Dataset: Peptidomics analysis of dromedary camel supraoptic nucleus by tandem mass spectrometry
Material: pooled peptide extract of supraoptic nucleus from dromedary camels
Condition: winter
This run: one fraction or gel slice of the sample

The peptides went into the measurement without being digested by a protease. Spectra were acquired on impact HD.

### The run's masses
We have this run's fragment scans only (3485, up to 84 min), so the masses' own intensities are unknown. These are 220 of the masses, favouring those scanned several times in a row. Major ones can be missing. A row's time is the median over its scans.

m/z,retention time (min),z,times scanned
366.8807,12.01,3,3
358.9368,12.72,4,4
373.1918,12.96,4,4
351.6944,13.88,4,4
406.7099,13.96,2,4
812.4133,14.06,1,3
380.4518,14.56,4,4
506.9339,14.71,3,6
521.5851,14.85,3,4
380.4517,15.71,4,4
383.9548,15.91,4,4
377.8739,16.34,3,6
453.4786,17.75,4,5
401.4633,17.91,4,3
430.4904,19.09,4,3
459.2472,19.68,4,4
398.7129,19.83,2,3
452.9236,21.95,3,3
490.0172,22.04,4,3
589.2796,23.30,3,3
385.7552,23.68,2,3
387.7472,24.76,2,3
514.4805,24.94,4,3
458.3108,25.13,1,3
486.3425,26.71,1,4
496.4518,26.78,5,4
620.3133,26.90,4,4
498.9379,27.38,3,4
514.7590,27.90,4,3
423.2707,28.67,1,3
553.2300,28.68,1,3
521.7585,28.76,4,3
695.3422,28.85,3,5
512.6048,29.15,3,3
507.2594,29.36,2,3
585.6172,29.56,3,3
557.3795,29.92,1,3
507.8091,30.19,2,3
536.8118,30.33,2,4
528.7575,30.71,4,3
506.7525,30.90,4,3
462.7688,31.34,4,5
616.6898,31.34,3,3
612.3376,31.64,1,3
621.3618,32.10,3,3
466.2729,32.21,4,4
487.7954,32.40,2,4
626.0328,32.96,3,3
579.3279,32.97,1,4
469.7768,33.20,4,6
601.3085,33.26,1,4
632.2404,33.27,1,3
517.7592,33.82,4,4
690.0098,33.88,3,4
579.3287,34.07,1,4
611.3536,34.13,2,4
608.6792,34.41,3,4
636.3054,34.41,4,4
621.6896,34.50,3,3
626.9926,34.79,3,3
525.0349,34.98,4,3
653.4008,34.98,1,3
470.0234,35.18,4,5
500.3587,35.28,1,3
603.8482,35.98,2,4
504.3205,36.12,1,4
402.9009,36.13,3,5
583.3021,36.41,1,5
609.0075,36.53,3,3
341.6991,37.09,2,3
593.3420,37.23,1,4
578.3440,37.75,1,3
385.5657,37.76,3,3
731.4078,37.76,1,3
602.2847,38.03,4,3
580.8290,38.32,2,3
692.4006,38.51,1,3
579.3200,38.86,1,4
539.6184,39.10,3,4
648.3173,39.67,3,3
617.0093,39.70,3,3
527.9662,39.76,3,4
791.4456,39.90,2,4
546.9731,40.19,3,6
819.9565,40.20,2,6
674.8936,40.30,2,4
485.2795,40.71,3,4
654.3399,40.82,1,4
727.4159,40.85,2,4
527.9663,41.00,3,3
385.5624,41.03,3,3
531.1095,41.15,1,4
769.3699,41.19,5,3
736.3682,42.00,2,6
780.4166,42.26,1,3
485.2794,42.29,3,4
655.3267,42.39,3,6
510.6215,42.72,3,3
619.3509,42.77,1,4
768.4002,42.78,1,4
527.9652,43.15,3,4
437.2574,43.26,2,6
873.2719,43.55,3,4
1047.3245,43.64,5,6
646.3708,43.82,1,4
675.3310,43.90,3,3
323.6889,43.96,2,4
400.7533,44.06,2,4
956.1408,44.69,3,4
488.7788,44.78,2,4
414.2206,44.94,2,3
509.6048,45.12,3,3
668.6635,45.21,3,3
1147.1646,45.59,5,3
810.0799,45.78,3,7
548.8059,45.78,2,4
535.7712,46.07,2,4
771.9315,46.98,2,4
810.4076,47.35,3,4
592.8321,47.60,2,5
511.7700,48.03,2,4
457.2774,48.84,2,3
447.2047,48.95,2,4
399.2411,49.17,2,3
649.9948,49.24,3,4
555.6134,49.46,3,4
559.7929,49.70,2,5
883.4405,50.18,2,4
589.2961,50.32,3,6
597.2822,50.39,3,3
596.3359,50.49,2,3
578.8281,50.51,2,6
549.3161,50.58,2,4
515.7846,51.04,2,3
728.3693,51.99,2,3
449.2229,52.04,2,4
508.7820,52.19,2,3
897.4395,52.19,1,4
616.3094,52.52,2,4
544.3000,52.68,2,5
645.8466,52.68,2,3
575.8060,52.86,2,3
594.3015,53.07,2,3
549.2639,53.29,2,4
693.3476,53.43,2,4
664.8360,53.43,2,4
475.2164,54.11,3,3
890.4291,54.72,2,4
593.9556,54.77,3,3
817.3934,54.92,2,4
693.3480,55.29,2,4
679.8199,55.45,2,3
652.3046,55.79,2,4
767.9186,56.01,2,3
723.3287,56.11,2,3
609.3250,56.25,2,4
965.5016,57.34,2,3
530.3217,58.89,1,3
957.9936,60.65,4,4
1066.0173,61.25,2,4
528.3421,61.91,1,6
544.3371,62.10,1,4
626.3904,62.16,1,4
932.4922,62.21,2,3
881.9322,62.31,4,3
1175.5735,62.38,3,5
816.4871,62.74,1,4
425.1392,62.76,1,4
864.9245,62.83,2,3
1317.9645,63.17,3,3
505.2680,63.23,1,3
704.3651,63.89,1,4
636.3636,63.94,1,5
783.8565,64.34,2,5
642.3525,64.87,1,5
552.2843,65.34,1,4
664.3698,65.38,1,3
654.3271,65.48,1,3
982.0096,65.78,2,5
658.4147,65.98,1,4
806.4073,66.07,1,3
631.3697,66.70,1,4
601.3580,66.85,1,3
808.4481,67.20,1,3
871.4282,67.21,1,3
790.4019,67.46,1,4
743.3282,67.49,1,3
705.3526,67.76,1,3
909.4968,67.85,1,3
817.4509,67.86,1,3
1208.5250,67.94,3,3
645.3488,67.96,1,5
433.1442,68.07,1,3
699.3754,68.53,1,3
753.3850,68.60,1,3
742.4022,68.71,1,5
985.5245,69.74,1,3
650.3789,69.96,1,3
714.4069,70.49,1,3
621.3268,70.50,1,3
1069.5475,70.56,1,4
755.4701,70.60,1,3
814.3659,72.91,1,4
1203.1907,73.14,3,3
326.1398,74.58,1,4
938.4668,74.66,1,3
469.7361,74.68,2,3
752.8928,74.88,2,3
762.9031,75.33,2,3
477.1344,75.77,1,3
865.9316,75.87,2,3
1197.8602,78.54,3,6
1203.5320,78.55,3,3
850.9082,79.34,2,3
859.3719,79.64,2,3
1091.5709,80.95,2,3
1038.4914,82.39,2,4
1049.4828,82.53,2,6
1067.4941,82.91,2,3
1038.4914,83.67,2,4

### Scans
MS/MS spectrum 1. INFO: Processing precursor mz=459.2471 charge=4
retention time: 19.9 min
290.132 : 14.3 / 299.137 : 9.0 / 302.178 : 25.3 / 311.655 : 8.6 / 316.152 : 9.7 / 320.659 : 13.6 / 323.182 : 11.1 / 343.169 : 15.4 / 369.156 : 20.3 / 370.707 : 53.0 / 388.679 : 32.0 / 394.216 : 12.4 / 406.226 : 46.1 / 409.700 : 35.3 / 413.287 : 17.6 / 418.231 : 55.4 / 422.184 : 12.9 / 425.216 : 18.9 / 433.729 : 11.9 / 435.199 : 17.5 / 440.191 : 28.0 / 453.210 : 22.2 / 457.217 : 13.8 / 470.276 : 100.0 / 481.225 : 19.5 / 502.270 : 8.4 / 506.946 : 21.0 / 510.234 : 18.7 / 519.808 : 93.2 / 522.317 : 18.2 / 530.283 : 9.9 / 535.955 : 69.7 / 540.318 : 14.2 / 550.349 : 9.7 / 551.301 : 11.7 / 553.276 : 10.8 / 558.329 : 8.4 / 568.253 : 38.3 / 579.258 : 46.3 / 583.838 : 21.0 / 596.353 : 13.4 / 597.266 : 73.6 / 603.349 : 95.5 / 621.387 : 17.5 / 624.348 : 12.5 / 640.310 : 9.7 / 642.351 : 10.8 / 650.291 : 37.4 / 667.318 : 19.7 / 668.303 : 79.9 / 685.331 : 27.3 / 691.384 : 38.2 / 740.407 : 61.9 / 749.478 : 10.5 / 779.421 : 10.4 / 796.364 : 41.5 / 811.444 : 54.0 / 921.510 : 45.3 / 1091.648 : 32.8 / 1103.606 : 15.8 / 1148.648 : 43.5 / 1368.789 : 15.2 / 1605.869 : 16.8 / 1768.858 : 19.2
Shortlist:
1. DLSHGSAQVKAHGKKVGD [0.99]
Source protein: Hemoglobin subunit alpha (HBA, P63106) (or a close relative)
Ions assigned: 290.13 y3 | 418.23 y4 | 603.35 y6 | 302.18 y6++ | 740.41 y7 | 370.71 y7++ | 811.44 y8 | 406.23 y8++ | 470.28 y9++ | 519.81 y10++ | 583.84 y11++ | 691.38 y14++ | 506.95 y15+++ | 535.96 y16+++ | 316.15 b3 | 453.21 b4 | 510.23 b5 | 597.27 b6 | 299.14 b6++ | 668.30 b7 | 796.36 b8 | 1148.65 y11-H2O | 435.20 b4-H2O | 579.26 b6-H2O | 650.29 b7-H2O | 425.22 a4 | 640.31 a7 | 323.18 internal HGK | 369.16 internal SHGS | 413.29 internal GKKV

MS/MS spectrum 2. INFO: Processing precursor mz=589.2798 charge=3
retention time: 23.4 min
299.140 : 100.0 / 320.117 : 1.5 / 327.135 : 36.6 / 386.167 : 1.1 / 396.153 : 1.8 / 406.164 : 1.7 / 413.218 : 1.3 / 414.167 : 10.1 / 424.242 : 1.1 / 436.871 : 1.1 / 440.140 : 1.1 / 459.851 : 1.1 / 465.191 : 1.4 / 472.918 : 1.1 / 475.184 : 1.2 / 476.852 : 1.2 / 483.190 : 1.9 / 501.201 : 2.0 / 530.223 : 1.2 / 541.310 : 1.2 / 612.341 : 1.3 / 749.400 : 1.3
Shortlist:
1. YYSSGSSSPTHAKSAHV [0.90]
Source protein: Claudin-11 (Claudin-11, A0A5N4EK57)
Ions assigned: 413.22 y4 | 541.31 y5 | 612.34 y6 | 749.40 y7 | 327.14 b2 | 414.17 b3 | 501.20 b4 | 396.15 b3-H2O | 483.19 b4-H2O | 299.14 a2 | 386.17 a3

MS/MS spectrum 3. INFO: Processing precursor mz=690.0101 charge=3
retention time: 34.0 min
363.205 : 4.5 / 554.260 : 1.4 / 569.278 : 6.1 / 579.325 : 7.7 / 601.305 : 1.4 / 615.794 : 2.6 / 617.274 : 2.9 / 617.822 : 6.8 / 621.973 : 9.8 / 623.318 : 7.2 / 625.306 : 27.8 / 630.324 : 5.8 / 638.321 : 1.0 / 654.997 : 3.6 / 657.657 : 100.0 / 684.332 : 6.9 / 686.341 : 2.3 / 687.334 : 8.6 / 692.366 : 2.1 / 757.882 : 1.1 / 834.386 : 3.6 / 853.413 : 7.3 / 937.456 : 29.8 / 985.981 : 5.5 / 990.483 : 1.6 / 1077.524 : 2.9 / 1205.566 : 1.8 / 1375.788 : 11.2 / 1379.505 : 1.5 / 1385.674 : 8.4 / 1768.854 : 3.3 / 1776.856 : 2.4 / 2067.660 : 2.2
Shortlist:
1. PPPAPMQDRSPSPRHPDVS [0.90]
Source protein: Microtubule-associated protein 1B (Cadr_000004268, A0A5N4EDJ0)
Ions assigned: 554.26 y5 | 617.82 y11++ | 853.41 y15++ | 1776.86 y16 | 937.46 y17++ | 625.31 y17+++ | 985.98 y18++ | 657.66 y18+++ | 363.21 b4 | 834.39 b8 | 990.48 b9 | 1077.52 b10 | 757.88 b14++ | 684.33 precursor-NH3+++

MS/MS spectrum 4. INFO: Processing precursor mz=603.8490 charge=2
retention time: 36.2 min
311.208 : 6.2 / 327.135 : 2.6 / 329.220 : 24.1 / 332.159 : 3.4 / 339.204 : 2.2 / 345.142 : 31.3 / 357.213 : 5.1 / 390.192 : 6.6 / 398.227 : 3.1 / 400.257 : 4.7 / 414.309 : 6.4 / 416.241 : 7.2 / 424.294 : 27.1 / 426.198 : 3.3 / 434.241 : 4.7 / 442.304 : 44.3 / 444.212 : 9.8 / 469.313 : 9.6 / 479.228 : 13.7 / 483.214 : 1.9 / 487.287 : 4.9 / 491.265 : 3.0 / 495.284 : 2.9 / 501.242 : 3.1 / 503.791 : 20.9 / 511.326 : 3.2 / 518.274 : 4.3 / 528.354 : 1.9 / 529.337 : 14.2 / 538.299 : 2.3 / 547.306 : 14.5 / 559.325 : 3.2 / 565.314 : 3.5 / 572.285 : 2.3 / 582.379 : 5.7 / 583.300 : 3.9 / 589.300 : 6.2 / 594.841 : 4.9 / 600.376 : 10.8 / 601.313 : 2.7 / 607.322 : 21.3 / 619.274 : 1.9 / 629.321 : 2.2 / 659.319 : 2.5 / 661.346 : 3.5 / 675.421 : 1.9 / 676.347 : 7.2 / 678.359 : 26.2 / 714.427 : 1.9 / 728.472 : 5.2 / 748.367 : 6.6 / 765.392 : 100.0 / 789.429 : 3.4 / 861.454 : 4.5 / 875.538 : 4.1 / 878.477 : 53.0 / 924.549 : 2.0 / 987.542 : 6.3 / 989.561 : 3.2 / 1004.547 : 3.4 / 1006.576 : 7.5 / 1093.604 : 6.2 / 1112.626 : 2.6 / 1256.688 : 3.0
Shortlist:
1. ISKLSAKFGGQA [0.99]
Source protein: Hsc70-interacting protein (Cadr_000017483, A0A5N4DHC2)
Ions assigned: 332.16 y4 | 479.23 y5 | 607.32 y6 | 678.36 y7 | 765.39 y8 | 878.48 y9 | 1006.58 y10 | 503.79 y10++ | 1093.60 y11 | 547.31 y11++ | 329.22 b3 | 442.30 b4 | 529.34 b5 | 600.38 b6 | 728.47 b7 | 875.54 b8 | 559.33 b11++ | 748.37 y8-NH3 | 861.45 y9-NH3 | 538.30 y11-H2O++ | 311.21 b3-H2O | 424.29 b4-H2O | 511.33 b5-H2O | 414.31 a4 | 594.84 precursor-H2O++ | 400.26 internal KLSA | 434.24 internal SAKF

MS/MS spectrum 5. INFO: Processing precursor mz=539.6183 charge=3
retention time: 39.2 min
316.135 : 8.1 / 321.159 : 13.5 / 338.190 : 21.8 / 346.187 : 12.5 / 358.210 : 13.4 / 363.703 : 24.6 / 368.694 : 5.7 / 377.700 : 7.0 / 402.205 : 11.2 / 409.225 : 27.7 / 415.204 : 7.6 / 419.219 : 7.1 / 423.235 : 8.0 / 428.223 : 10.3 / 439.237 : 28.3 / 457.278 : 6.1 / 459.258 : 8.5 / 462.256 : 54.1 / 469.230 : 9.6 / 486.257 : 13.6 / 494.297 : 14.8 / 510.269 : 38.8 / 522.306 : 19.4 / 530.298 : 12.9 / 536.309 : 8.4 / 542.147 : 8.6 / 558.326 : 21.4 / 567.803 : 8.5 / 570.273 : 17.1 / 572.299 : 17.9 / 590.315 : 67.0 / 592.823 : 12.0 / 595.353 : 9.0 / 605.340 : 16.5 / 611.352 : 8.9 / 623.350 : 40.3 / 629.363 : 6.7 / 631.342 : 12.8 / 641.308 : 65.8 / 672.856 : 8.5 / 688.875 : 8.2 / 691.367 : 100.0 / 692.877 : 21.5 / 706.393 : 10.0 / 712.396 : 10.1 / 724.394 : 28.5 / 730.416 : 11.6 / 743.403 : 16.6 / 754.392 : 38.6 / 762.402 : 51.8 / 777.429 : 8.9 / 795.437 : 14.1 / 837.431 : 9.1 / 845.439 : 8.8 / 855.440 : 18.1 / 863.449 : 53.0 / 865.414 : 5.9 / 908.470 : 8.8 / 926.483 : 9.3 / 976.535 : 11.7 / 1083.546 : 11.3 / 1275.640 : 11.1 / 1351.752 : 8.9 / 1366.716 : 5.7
Shortlist:
1. MTTVHAITATQKTVD [0.99]
Source protein: Glyceraldehyde-3-phosphate dehydrogenase (Cadr_000029373, A0A5N4C6U9)
Ions assigned: 462.26 y4 | 590.32 y5 | 691.37 y6 | 346.19 y6++ | 762.40 y7 | 863.45 y8 | 976.54 y9 | 592.82 y11++ | 743.40 y14++ | 570.27 b5 | 641.31 b6 | 321.16 b6++ | 754.39 b7 | 377.70 b7++ | 855.44 b8 | 428.22 b8++ | 926.48 b9 | 692.88 b13++ | 572.30 y5-H2O | 845.44 y8-H2O | 316.14 b3-H2O | 415.20 b4-H2O | 368.69 b7-H2O++ | 837.43 b8-H2O | 419.22 b8-H2O++ | 908.47 b9-H2O | 1366.72 b13-H2O | 358.21 internal TQK | 423.24 internal HAIT | 457.28 internal QKTV | 459.26 internal TQKT

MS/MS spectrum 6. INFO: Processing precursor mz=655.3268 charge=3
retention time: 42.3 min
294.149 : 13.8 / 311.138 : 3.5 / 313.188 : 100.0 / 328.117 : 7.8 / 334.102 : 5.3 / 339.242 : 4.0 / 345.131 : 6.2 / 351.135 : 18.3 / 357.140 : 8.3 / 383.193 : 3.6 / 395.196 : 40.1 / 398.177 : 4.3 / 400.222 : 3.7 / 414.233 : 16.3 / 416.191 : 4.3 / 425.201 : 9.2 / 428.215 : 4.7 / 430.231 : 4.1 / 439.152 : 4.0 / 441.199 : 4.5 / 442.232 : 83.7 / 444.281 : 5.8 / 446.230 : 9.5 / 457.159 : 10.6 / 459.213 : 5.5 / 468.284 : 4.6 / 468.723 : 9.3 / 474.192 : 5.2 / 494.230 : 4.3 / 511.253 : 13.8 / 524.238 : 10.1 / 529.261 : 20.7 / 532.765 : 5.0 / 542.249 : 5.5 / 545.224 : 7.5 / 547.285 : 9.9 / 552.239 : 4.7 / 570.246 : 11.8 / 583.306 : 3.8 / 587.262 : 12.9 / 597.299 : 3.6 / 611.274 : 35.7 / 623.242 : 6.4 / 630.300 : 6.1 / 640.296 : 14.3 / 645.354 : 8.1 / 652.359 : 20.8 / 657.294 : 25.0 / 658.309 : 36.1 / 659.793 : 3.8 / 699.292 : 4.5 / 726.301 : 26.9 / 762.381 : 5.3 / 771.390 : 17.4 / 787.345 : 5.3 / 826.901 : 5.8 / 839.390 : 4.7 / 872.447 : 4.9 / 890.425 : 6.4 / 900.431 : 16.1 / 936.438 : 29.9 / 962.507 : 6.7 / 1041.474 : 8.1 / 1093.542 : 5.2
Shortlist:
1. IAQESEIEKPIDSETKM(+15.99) [0.99]
Source protein: Amino acid transporter (Cadr_000004080, A0A5N4ECJ4)
Ions assigned: 294.15 y2 | 395.20 y3 | 524.24 y4 | 611.27 y5 | 726.30 y6 | 839.39 y7 | 936.44 y8 | 468.72 y8++ | 532.77 y9++ | 597.30 y10++ | 890.43 y15++ | 313.19 b3 | 442.23 b4 | 529.26 b5 | 658.31 b6 | 771.39 b7 | 900.43 b8 | 425.20 b4-NH3 | 511.25 b5-H2O | 640.30 b6-H2O | 826.90 b15-H2O++ | 414.23 a4 | 339.24 internal KPI | 459.21 internal ESEI | 468.28 internal IEKP | 542.25 internal PIDSE

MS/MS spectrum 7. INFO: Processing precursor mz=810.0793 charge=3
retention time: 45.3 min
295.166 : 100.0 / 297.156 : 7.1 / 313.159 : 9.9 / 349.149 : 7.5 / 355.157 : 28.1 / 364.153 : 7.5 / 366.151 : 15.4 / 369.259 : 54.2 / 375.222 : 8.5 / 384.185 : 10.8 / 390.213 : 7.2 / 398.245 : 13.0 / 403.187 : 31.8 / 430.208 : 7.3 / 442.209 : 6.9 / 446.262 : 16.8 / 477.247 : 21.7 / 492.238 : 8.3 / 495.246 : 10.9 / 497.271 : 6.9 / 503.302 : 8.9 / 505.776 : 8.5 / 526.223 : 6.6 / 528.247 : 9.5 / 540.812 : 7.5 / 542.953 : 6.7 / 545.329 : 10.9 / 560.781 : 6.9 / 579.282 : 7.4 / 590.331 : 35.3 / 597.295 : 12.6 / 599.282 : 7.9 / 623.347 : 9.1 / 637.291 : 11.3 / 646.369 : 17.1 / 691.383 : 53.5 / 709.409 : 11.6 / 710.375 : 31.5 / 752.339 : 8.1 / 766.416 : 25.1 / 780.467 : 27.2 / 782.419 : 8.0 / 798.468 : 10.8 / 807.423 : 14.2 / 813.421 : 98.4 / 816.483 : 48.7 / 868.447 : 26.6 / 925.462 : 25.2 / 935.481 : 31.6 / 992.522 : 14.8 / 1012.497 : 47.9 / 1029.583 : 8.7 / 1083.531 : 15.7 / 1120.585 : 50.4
Shortlist:
1. IVRPENGPEQPQASGSASKEAYI [0.99]
Source protein: Transporter (Cadr_000020682, A0A5N4D091)
Ions assigned: 295.17 y2 | 495.25 y4 | 623.35 y5 | 710.38 y6 | 868.45 y8 | 925.46 y9 | 1012.50 y10 | 1083.53 y11 | 369.26 b3 | 709.41 b6 | 766.42 b7 | 992.52 b9 | 1120.59 b10 | 560.78 b10++ | 597.30 y12-H2O++ | 691.38 b6-H2O | 297.16 internal PQA | 364.15 internal EAY

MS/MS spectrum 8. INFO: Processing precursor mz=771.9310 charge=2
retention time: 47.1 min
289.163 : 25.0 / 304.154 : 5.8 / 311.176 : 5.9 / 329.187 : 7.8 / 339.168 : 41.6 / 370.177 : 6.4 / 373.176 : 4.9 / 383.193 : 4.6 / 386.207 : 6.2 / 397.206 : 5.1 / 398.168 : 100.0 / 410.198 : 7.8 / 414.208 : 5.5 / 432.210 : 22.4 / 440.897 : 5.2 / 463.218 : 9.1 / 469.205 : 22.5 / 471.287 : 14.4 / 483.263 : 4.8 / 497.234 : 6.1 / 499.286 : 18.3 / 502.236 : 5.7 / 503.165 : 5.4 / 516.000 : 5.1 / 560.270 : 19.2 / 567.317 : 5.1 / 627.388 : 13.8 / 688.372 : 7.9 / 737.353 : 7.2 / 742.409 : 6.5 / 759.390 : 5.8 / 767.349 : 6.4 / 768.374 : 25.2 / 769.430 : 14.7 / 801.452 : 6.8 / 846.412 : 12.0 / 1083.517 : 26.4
Shortlist:
1. (+42.01)-ASKGLKDLKQQVEG [0.99]
Source protein: Adipogenesis regulatory factor (Cadr_000009002, A0A5N4DJ89)
Ions assigned: 304.15 y3 | 432.21 y4 | 560.27 y5 | 688.37 y6 | 801.45 y7 | 329.19 b3 | 386.21 b4 | 499.29 b5 | 627.39 b6 | 742.41 b7 | 414.21 y4-H2O | 311.18 b3-H2O

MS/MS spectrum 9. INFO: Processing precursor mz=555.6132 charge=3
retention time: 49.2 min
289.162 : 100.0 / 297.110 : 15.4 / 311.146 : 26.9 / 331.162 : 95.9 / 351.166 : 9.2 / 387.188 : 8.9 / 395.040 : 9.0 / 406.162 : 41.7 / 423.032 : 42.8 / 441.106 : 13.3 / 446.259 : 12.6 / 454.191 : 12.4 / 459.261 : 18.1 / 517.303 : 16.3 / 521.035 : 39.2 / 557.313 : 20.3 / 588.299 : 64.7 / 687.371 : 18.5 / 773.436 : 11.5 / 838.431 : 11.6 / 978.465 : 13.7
Shortlist:
1. FEEPKFEAVEKPQS [0.90]
Source protein: ATP synthase peripheral stalk subunit F6, mitochondrial (Cadr_000001018, A0A5N4EK76)
Ions assigned: 331.16 y3 | 459.26 y4 | 588.30 y5 | 687.37 y6 | 406.16 b3 | 978.47 b8

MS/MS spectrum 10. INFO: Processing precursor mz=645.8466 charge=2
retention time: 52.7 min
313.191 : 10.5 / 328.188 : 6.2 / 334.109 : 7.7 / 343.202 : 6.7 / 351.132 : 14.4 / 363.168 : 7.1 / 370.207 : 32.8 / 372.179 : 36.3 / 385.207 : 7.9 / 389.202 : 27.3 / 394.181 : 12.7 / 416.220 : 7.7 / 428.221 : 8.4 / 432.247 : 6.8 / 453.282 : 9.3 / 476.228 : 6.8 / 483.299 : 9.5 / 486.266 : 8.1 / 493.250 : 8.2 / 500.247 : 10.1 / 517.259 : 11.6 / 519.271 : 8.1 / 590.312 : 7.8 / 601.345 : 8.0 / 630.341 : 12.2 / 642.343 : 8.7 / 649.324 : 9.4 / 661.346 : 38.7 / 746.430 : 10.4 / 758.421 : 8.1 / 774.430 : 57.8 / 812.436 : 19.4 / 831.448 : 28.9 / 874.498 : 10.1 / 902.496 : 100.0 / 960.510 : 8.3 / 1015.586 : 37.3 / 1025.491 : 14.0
Shortlist:
1. RFQSAAIGALQE [0.99]
Source protein: Histone H3 (Cadr_000019824, A0A5N4D610)
Ions assigned: 389.20 y3 | 517.26 y5 | 630.34 y6 | 519.27 b4 | 590.31 b5 | 661.35 b6 | 774.43 b7 | 831.45 b8 | 416.22 b8++ | 902.50 b9 | 1015.59 b10 | 372.18 y3-NH3 | 500.25 y5-NH3 | 746.43 a7 | 874.50 a9 | 313.19 internal ALQ | 343.20 internal SAAI | 363.17 internal FQS

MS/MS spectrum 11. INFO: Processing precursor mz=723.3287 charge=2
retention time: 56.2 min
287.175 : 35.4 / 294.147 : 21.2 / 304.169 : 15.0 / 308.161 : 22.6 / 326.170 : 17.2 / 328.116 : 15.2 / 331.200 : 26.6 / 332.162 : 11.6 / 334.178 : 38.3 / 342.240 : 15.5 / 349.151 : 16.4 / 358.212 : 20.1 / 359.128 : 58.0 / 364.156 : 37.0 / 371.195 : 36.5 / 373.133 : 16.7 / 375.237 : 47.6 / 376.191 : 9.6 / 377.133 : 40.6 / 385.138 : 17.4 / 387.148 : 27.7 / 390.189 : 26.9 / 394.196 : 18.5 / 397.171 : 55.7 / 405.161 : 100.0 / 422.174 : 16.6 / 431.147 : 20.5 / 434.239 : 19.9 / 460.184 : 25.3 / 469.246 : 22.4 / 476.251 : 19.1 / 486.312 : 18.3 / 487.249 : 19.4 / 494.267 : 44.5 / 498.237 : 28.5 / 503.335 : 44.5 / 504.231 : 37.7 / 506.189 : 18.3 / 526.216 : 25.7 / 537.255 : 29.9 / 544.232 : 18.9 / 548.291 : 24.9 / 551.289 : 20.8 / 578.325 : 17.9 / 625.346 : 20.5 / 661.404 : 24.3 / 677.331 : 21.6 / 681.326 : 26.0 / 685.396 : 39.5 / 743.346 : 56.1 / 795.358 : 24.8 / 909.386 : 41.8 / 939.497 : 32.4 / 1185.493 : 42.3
Shortlist:
1. TKTYGEDNFEEL [0.99]
Source protein: Secretogranin-3 (Cadr_000005340, A0A5N4E2H9)
Ions assigned: 390.19 y3 | 537.26 y4 | 331.20 b3 | 494.27 b4 | 551.29 b5 | 795.36 b7 | 909.39 b8 | 1185.49 b10 | 476.25 b4-H2O

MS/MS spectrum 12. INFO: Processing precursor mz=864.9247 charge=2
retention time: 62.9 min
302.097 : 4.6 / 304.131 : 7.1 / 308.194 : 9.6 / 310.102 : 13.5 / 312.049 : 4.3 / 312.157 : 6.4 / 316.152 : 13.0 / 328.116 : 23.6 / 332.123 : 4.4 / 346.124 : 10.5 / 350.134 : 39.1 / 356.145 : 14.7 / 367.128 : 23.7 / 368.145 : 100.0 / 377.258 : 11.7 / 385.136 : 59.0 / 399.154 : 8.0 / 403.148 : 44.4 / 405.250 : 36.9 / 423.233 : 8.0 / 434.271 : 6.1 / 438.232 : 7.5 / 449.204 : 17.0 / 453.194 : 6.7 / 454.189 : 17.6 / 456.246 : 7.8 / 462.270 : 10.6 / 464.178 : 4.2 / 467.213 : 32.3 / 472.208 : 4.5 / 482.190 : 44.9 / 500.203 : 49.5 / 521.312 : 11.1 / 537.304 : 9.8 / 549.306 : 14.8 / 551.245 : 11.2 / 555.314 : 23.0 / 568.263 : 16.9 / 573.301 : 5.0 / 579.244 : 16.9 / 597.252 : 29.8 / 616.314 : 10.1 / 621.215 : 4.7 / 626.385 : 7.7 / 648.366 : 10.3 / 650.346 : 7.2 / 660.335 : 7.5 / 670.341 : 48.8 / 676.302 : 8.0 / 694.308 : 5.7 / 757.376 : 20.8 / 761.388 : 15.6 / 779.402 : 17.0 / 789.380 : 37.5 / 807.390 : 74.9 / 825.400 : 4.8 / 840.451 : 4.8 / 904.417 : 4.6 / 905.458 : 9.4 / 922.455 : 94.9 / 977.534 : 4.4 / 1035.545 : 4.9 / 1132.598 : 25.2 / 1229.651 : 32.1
Shortlist:
1. EESGPPPIPKETVDSF [0.99]
Source protein: Amino acid transporter (Cadr_000018243, A0A5N4D7L9)
Ions assigned: 368.15 y3 | 467.21 y4 | 568.26 y5 | 825.40 y7 | 922.46 y8 | 1035.55 y9 | 1132.60 y10 | 1229.65 y11 | 346.12 b3 | 403.15 b4 | 500.20 b5 | 597.25 b6 | 694.31 b7 | 807.39 b8 | 350.13 y3-H2O | 449.20 y4-H2O | 328.12 b3-H2O | 385.14 b4-H2O | 482.19 b5-H2O | 579.24 b6-H2O | 676.30 b7-H2O | 789.38 b8-H2O | 472.21 a5 | 316.15 internal TVD | 405.25 internal PPPI | 456.25 internal PKET | 555.31 internal PKETV | 670.34 internal PKETVD

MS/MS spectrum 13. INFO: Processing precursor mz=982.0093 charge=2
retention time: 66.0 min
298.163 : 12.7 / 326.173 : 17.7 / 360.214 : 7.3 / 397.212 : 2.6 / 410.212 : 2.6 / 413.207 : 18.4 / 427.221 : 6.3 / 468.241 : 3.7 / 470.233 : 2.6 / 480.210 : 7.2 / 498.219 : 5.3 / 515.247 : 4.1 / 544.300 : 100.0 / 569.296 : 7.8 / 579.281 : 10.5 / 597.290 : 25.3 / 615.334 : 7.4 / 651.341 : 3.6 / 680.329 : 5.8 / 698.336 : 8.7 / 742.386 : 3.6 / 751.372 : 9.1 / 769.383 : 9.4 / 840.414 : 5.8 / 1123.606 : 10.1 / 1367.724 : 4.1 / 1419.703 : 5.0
Shortlist:
1. EAAPEVTAAPKPDAAPSIDL [0.90]
Source protein: Clathrin coat assembly protein AP180 (Cadr_000009975, A0A5N4DX53)
Ions assigned: 360.21 y3 | 544.30 y5 | 615.33 y6 | 1123.61 y11 | 498.22 b5 | 597.29 b6 | 698.34 b7 | 769.38 b8 | 840.41 b9 | 1419.70 b15 | 480.21 b5-H2O | 579.28 b6-H2O | 680.33 b7-H2O | 751.37 b8-H2O | 569.30 a6 | 326.17 internal PEV | 397.21 internal APEV | 413.21 internal PSID | 427.22 internal PEVT

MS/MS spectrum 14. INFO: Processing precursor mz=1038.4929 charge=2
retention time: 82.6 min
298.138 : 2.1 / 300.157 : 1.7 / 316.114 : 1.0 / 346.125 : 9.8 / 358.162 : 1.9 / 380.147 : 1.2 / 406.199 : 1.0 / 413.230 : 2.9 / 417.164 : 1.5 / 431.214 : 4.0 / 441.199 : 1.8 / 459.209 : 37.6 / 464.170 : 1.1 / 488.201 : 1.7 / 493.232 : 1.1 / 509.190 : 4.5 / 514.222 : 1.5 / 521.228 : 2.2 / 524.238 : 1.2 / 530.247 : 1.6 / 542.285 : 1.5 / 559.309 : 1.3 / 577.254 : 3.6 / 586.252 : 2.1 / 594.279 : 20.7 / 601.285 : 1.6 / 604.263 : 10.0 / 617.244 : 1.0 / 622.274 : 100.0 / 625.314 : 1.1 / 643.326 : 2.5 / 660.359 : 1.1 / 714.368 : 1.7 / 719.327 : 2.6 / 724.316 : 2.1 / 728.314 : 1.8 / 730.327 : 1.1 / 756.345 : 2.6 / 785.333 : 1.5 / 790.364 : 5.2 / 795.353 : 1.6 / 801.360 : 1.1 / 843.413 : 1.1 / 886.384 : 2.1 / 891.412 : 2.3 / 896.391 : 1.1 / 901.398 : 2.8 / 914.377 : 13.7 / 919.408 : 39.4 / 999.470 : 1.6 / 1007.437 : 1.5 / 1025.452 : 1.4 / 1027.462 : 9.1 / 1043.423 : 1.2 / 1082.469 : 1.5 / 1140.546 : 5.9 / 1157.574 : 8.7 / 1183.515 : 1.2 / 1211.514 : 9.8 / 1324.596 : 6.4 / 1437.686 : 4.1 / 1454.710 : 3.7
Shortlist:
1. TDELYPAEPEAEATEGEIL-(-0.98) [0.90]
Source protein: Proenkephalin-A (Cadr_000027414, A0A5N4CBV3)
Ions assigned: 559.31 y5 | 660.36 y6 | 1157.57 y11 | 1454.71 y14 | 346.13 b3 | 459.21 b4 | 622.27 b5 | 719.33 b6 | 790.36 b7 | 919.41 b8 | 441.20 b4-H2O | 604.26 b5-H2O | 901.40 b8-H2O | 431.21 a4 | 594.28 a5 | 891.41 a8 | 298.14 internal PAE | 300.16 internal GEI | 316.11 internal EGE | 358.16 internal DEL | 406.20 internal ELY | 417.16 internal TEGE | 521.23 internal DELY | 524.24 internal PAEPE

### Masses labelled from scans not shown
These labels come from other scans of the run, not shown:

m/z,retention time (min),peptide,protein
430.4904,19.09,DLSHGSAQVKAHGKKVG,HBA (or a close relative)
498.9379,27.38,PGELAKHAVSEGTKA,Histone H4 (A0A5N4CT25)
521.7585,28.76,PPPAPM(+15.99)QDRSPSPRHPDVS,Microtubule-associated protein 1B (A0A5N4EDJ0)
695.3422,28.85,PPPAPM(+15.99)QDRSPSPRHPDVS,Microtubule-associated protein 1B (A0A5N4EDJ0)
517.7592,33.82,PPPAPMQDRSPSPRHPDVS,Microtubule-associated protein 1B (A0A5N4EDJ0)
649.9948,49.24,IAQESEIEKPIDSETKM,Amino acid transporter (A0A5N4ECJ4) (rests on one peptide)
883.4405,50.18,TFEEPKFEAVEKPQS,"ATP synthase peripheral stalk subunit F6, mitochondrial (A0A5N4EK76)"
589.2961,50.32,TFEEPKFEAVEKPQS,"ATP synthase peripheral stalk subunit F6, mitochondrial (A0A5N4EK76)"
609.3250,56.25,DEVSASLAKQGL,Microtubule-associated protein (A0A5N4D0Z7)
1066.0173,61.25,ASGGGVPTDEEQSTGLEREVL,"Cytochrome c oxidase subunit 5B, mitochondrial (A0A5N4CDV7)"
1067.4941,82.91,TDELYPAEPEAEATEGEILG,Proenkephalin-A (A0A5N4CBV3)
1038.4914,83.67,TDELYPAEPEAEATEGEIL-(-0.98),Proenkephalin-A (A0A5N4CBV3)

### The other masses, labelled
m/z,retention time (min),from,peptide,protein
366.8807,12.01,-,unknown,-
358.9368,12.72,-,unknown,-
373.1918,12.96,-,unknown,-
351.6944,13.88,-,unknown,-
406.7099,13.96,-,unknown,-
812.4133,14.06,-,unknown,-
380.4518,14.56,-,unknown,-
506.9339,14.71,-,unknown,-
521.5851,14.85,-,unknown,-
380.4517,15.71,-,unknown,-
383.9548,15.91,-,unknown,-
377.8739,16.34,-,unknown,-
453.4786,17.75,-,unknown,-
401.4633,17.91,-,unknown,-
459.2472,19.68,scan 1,DLSHGSAQVKAHGKKVGD,HBA (or a close relative)
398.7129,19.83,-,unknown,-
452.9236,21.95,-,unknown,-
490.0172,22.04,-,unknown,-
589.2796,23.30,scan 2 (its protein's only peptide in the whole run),YYSSGSSSPTHAKSAHV,Claudin-11 (rests on one peptide)
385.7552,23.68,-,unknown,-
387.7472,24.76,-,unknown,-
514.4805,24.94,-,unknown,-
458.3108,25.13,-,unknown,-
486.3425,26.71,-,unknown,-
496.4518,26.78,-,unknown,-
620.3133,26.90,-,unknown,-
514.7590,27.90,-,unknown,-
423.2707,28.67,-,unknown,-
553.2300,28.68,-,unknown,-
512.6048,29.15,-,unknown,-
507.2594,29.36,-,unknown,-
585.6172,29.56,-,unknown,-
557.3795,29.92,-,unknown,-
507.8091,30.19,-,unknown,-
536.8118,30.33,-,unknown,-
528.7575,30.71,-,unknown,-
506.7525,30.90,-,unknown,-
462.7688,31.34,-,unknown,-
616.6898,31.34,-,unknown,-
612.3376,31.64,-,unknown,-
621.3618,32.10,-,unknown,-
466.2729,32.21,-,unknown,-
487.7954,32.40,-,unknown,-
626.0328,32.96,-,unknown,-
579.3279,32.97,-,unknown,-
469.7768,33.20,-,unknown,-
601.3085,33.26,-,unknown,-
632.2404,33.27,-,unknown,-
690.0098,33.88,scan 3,PPPAPMQDRSPSPRHPDVS,Microtubule-associated protein 1B (A0A5N4EDJ0)
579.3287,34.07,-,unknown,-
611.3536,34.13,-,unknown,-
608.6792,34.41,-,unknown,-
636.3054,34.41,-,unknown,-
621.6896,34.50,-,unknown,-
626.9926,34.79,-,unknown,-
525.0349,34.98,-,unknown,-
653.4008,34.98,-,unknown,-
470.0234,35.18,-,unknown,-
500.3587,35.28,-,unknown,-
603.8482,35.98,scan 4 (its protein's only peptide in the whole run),ISKLSAKFGGQA,Hsc70-interacting protein (A0A5N4DHC2) (rests on one peptide)
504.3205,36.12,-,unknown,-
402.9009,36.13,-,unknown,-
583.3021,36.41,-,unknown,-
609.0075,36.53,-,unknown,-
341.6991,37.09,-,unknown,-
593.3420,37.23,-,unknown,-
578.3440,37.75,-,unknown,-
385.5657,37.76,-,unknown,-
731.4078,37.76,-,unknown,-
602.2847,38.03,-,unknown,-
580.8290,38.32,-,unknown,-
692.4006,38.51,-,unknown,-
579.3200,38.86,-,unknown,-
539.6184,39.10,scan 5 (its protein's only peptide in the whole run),MTTVHAITATQKTVD,Glyceraldehyde-3-phosphate dehydrogenase (A0A5N4C6U9) (rests on one peptide)
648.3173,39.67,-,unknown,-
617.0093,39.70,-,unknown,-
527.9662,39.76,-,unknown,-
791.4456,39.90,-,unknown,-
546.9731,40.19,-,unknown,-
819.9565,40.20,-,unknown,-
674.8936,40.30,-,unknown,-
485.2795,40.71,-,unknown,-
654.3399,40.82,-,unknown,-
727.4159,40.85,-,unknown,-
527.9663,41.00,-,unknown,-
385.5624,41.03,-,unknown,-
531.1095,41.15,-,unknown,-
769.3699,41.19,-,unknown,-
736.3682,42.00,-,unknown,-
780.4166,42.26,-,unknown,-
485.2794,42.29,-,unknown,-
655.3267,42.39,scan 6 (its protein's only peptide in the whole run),IAQESEIEKPIDSETKM(+15.99),Amino acid transporter (A0A5N4ECJ4) (rests on one peptide)
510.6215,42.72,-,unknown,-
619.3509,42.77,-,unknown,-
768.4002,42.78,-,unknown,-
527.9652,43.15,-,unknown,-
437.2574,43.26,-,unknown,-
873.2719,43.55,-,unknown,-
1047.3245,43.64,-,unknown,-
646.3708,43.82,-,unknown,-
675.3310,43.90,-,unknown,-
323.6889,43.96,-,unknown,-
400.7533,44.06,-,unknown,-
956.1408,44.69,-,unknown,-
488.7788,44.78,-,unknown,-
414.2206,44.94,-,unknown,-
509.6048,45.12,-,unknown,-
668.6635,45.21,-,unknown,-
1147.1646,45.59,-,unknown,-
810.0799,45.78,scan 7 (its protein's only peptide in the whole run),IVRPENGPEQPQASGSASKEAYI,Transporter (A0A5N4D091) (rests on one peptide)
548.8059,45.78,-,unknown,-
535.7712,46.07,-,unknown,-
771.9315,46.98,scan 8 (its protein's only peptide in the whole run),(+42.01)-ASKGLKDLKQQVEG,Adipogenesis regulatory factor (A0A5N4DJ89) (rests on one peptide)
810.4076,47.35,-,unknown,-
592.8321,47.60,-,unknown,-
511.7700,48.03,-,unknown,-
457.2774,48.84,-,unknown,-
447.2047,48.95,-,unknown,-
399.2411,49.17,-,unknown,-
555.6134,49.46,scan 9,FEEPKFEAVEKPQS,"ATP synthase peripheral stalk subunit F6, mitochondrial (A0A5N4EK76)"
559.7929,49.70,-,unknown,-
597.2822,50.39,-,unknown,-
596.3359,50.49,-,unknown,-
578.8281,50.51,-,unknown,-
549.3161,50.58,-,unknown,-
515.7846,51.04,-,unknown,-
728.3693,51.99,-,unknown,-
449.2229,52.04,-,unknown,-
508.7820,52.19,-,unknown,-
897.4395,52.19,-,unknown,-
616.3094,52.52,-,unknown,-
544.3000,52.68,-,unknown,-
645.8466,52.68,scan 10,RFQSAAIGALQE,Histone H3 (A0A5N4D610)
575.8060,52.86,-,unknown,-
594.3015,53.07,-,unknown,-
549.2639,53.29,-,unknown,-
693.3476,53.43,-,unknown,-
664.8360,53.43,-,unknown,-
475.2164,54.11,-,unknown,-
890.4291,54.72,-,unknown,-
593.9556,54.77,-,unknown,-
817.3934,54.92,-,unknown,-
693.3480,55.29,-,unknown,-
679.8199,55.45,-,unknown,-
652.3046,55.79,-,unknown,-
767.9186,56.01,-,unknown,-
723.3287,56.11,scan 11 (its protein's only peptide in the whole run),TKTYGEDNFEEL,Secretogranin-3 (A0A5N4E2H9) (rests on one peptide)
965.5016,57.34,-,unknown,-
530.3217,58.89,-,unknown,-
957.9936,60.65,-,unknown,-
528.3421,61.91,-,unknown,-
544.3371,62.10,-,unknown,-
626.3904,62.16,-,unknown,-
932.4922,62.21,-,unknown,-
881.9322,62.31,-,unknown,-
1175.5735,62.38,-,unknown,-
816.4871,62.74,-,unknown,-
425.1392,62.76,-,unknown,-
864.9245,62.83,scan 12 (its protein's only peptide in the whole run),EESGPPPIPKETVDSF,Amino acid transporter (A0A5N4D7L9) (rests on one peptide)
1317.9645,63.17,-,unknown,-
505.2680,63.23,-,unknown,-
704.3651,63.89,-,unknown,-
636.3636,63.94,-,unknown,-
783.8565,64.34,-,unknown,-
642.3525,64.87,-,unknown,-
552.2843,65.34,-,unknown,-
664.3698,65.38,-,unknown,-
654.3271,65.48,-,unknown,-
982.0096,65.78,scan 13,EAAPEVTAAPKPDAAPSIDL,Clathrin coat assembly protein AP180 (A0A5N4DX53)
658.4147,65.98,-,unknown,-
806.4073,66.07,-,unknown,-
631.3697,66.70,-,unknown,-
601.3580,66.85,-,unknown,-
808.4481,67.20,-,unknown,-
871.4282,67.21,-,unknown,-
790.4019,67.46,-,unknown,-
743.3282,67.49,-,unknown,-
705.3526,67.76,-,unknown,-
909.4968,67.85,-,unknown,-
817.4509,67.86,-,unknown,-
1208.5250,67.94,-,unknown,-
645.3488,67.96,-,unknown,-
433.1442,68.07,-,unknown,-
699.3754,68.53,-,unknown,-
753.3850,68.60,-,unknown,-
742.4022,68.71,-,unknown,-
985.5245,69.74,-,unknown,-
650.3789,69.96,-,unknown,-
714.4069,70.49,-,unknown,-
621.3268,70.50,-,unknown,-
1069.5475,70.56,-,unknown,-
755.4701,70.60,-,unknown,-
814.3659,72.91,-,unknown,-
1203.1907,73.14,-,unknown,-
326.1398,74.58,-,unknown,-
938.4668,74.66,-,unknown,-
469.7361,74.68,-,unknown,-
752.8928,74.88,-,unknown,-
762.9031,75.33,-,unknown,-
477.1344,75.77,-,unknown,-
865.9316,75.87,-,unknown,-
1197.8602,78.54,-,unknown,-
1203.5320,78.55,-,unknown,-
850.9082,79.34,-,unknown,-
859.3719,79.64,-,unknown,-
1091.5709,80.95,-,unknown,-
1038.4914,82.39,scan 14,TDELYPAEPEAEATEGEIL-(-0.98),Proenkephalin-A (A0A5N4CBV3)
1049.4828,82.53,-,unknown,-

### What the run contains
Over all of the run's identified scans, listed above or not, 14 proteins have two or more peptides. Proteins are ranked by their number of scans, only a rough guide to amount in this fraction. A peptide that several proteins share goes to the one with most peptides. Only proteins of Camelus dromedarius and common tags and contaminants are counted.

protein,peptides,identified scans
"ATP synthase peripheral stalk subunit F6, mitochondrial (Cadr_000001018, A0A5N4EK76)",2,16
"Cytochrome c oxidase subunit 5B, mitochondrial (Cadr_000029869, A0A5N4CDV7)",5,12
"Proenkephalin-A (Cadr_000027414, A0A5N4CBV3)",3,12
"Hemoglobin subunit alpha (HBA, P63106)",5,11
"Microtubule-associated protein (Cadr_000019613, A0A5N4D0Z7)",3,10
"Clathrin coat assembly protein AP180 (Cadr_000009975, A0A5N4DX53)",3,8
"Microtubule-associated protein 1B (Cadr_000004268, A0A5N4EDJ0)",2,8
"Histone H4 (Cadr_000022244, A0A5N4CT25)",3,6
"Calmodulin-2 B (Cadr_000006347, A0A5N4E0R4)",3,6
"Secretogranin-2 (Cadr_000007419, A0A5N4E709)",2,4
"Histone H3 (Cadr_000019824, A0A5N4D610)",2,4
"Heat shock cognate 71 kDa protein (Cadr_000028839, A0A5N4C878)",2,3
"Enolase (Cadr_000013178, A0A5N4DC45)",2,3
"Malate dehydrogenase (Cadr_000018231, A0A5N4D7Q9)",2,2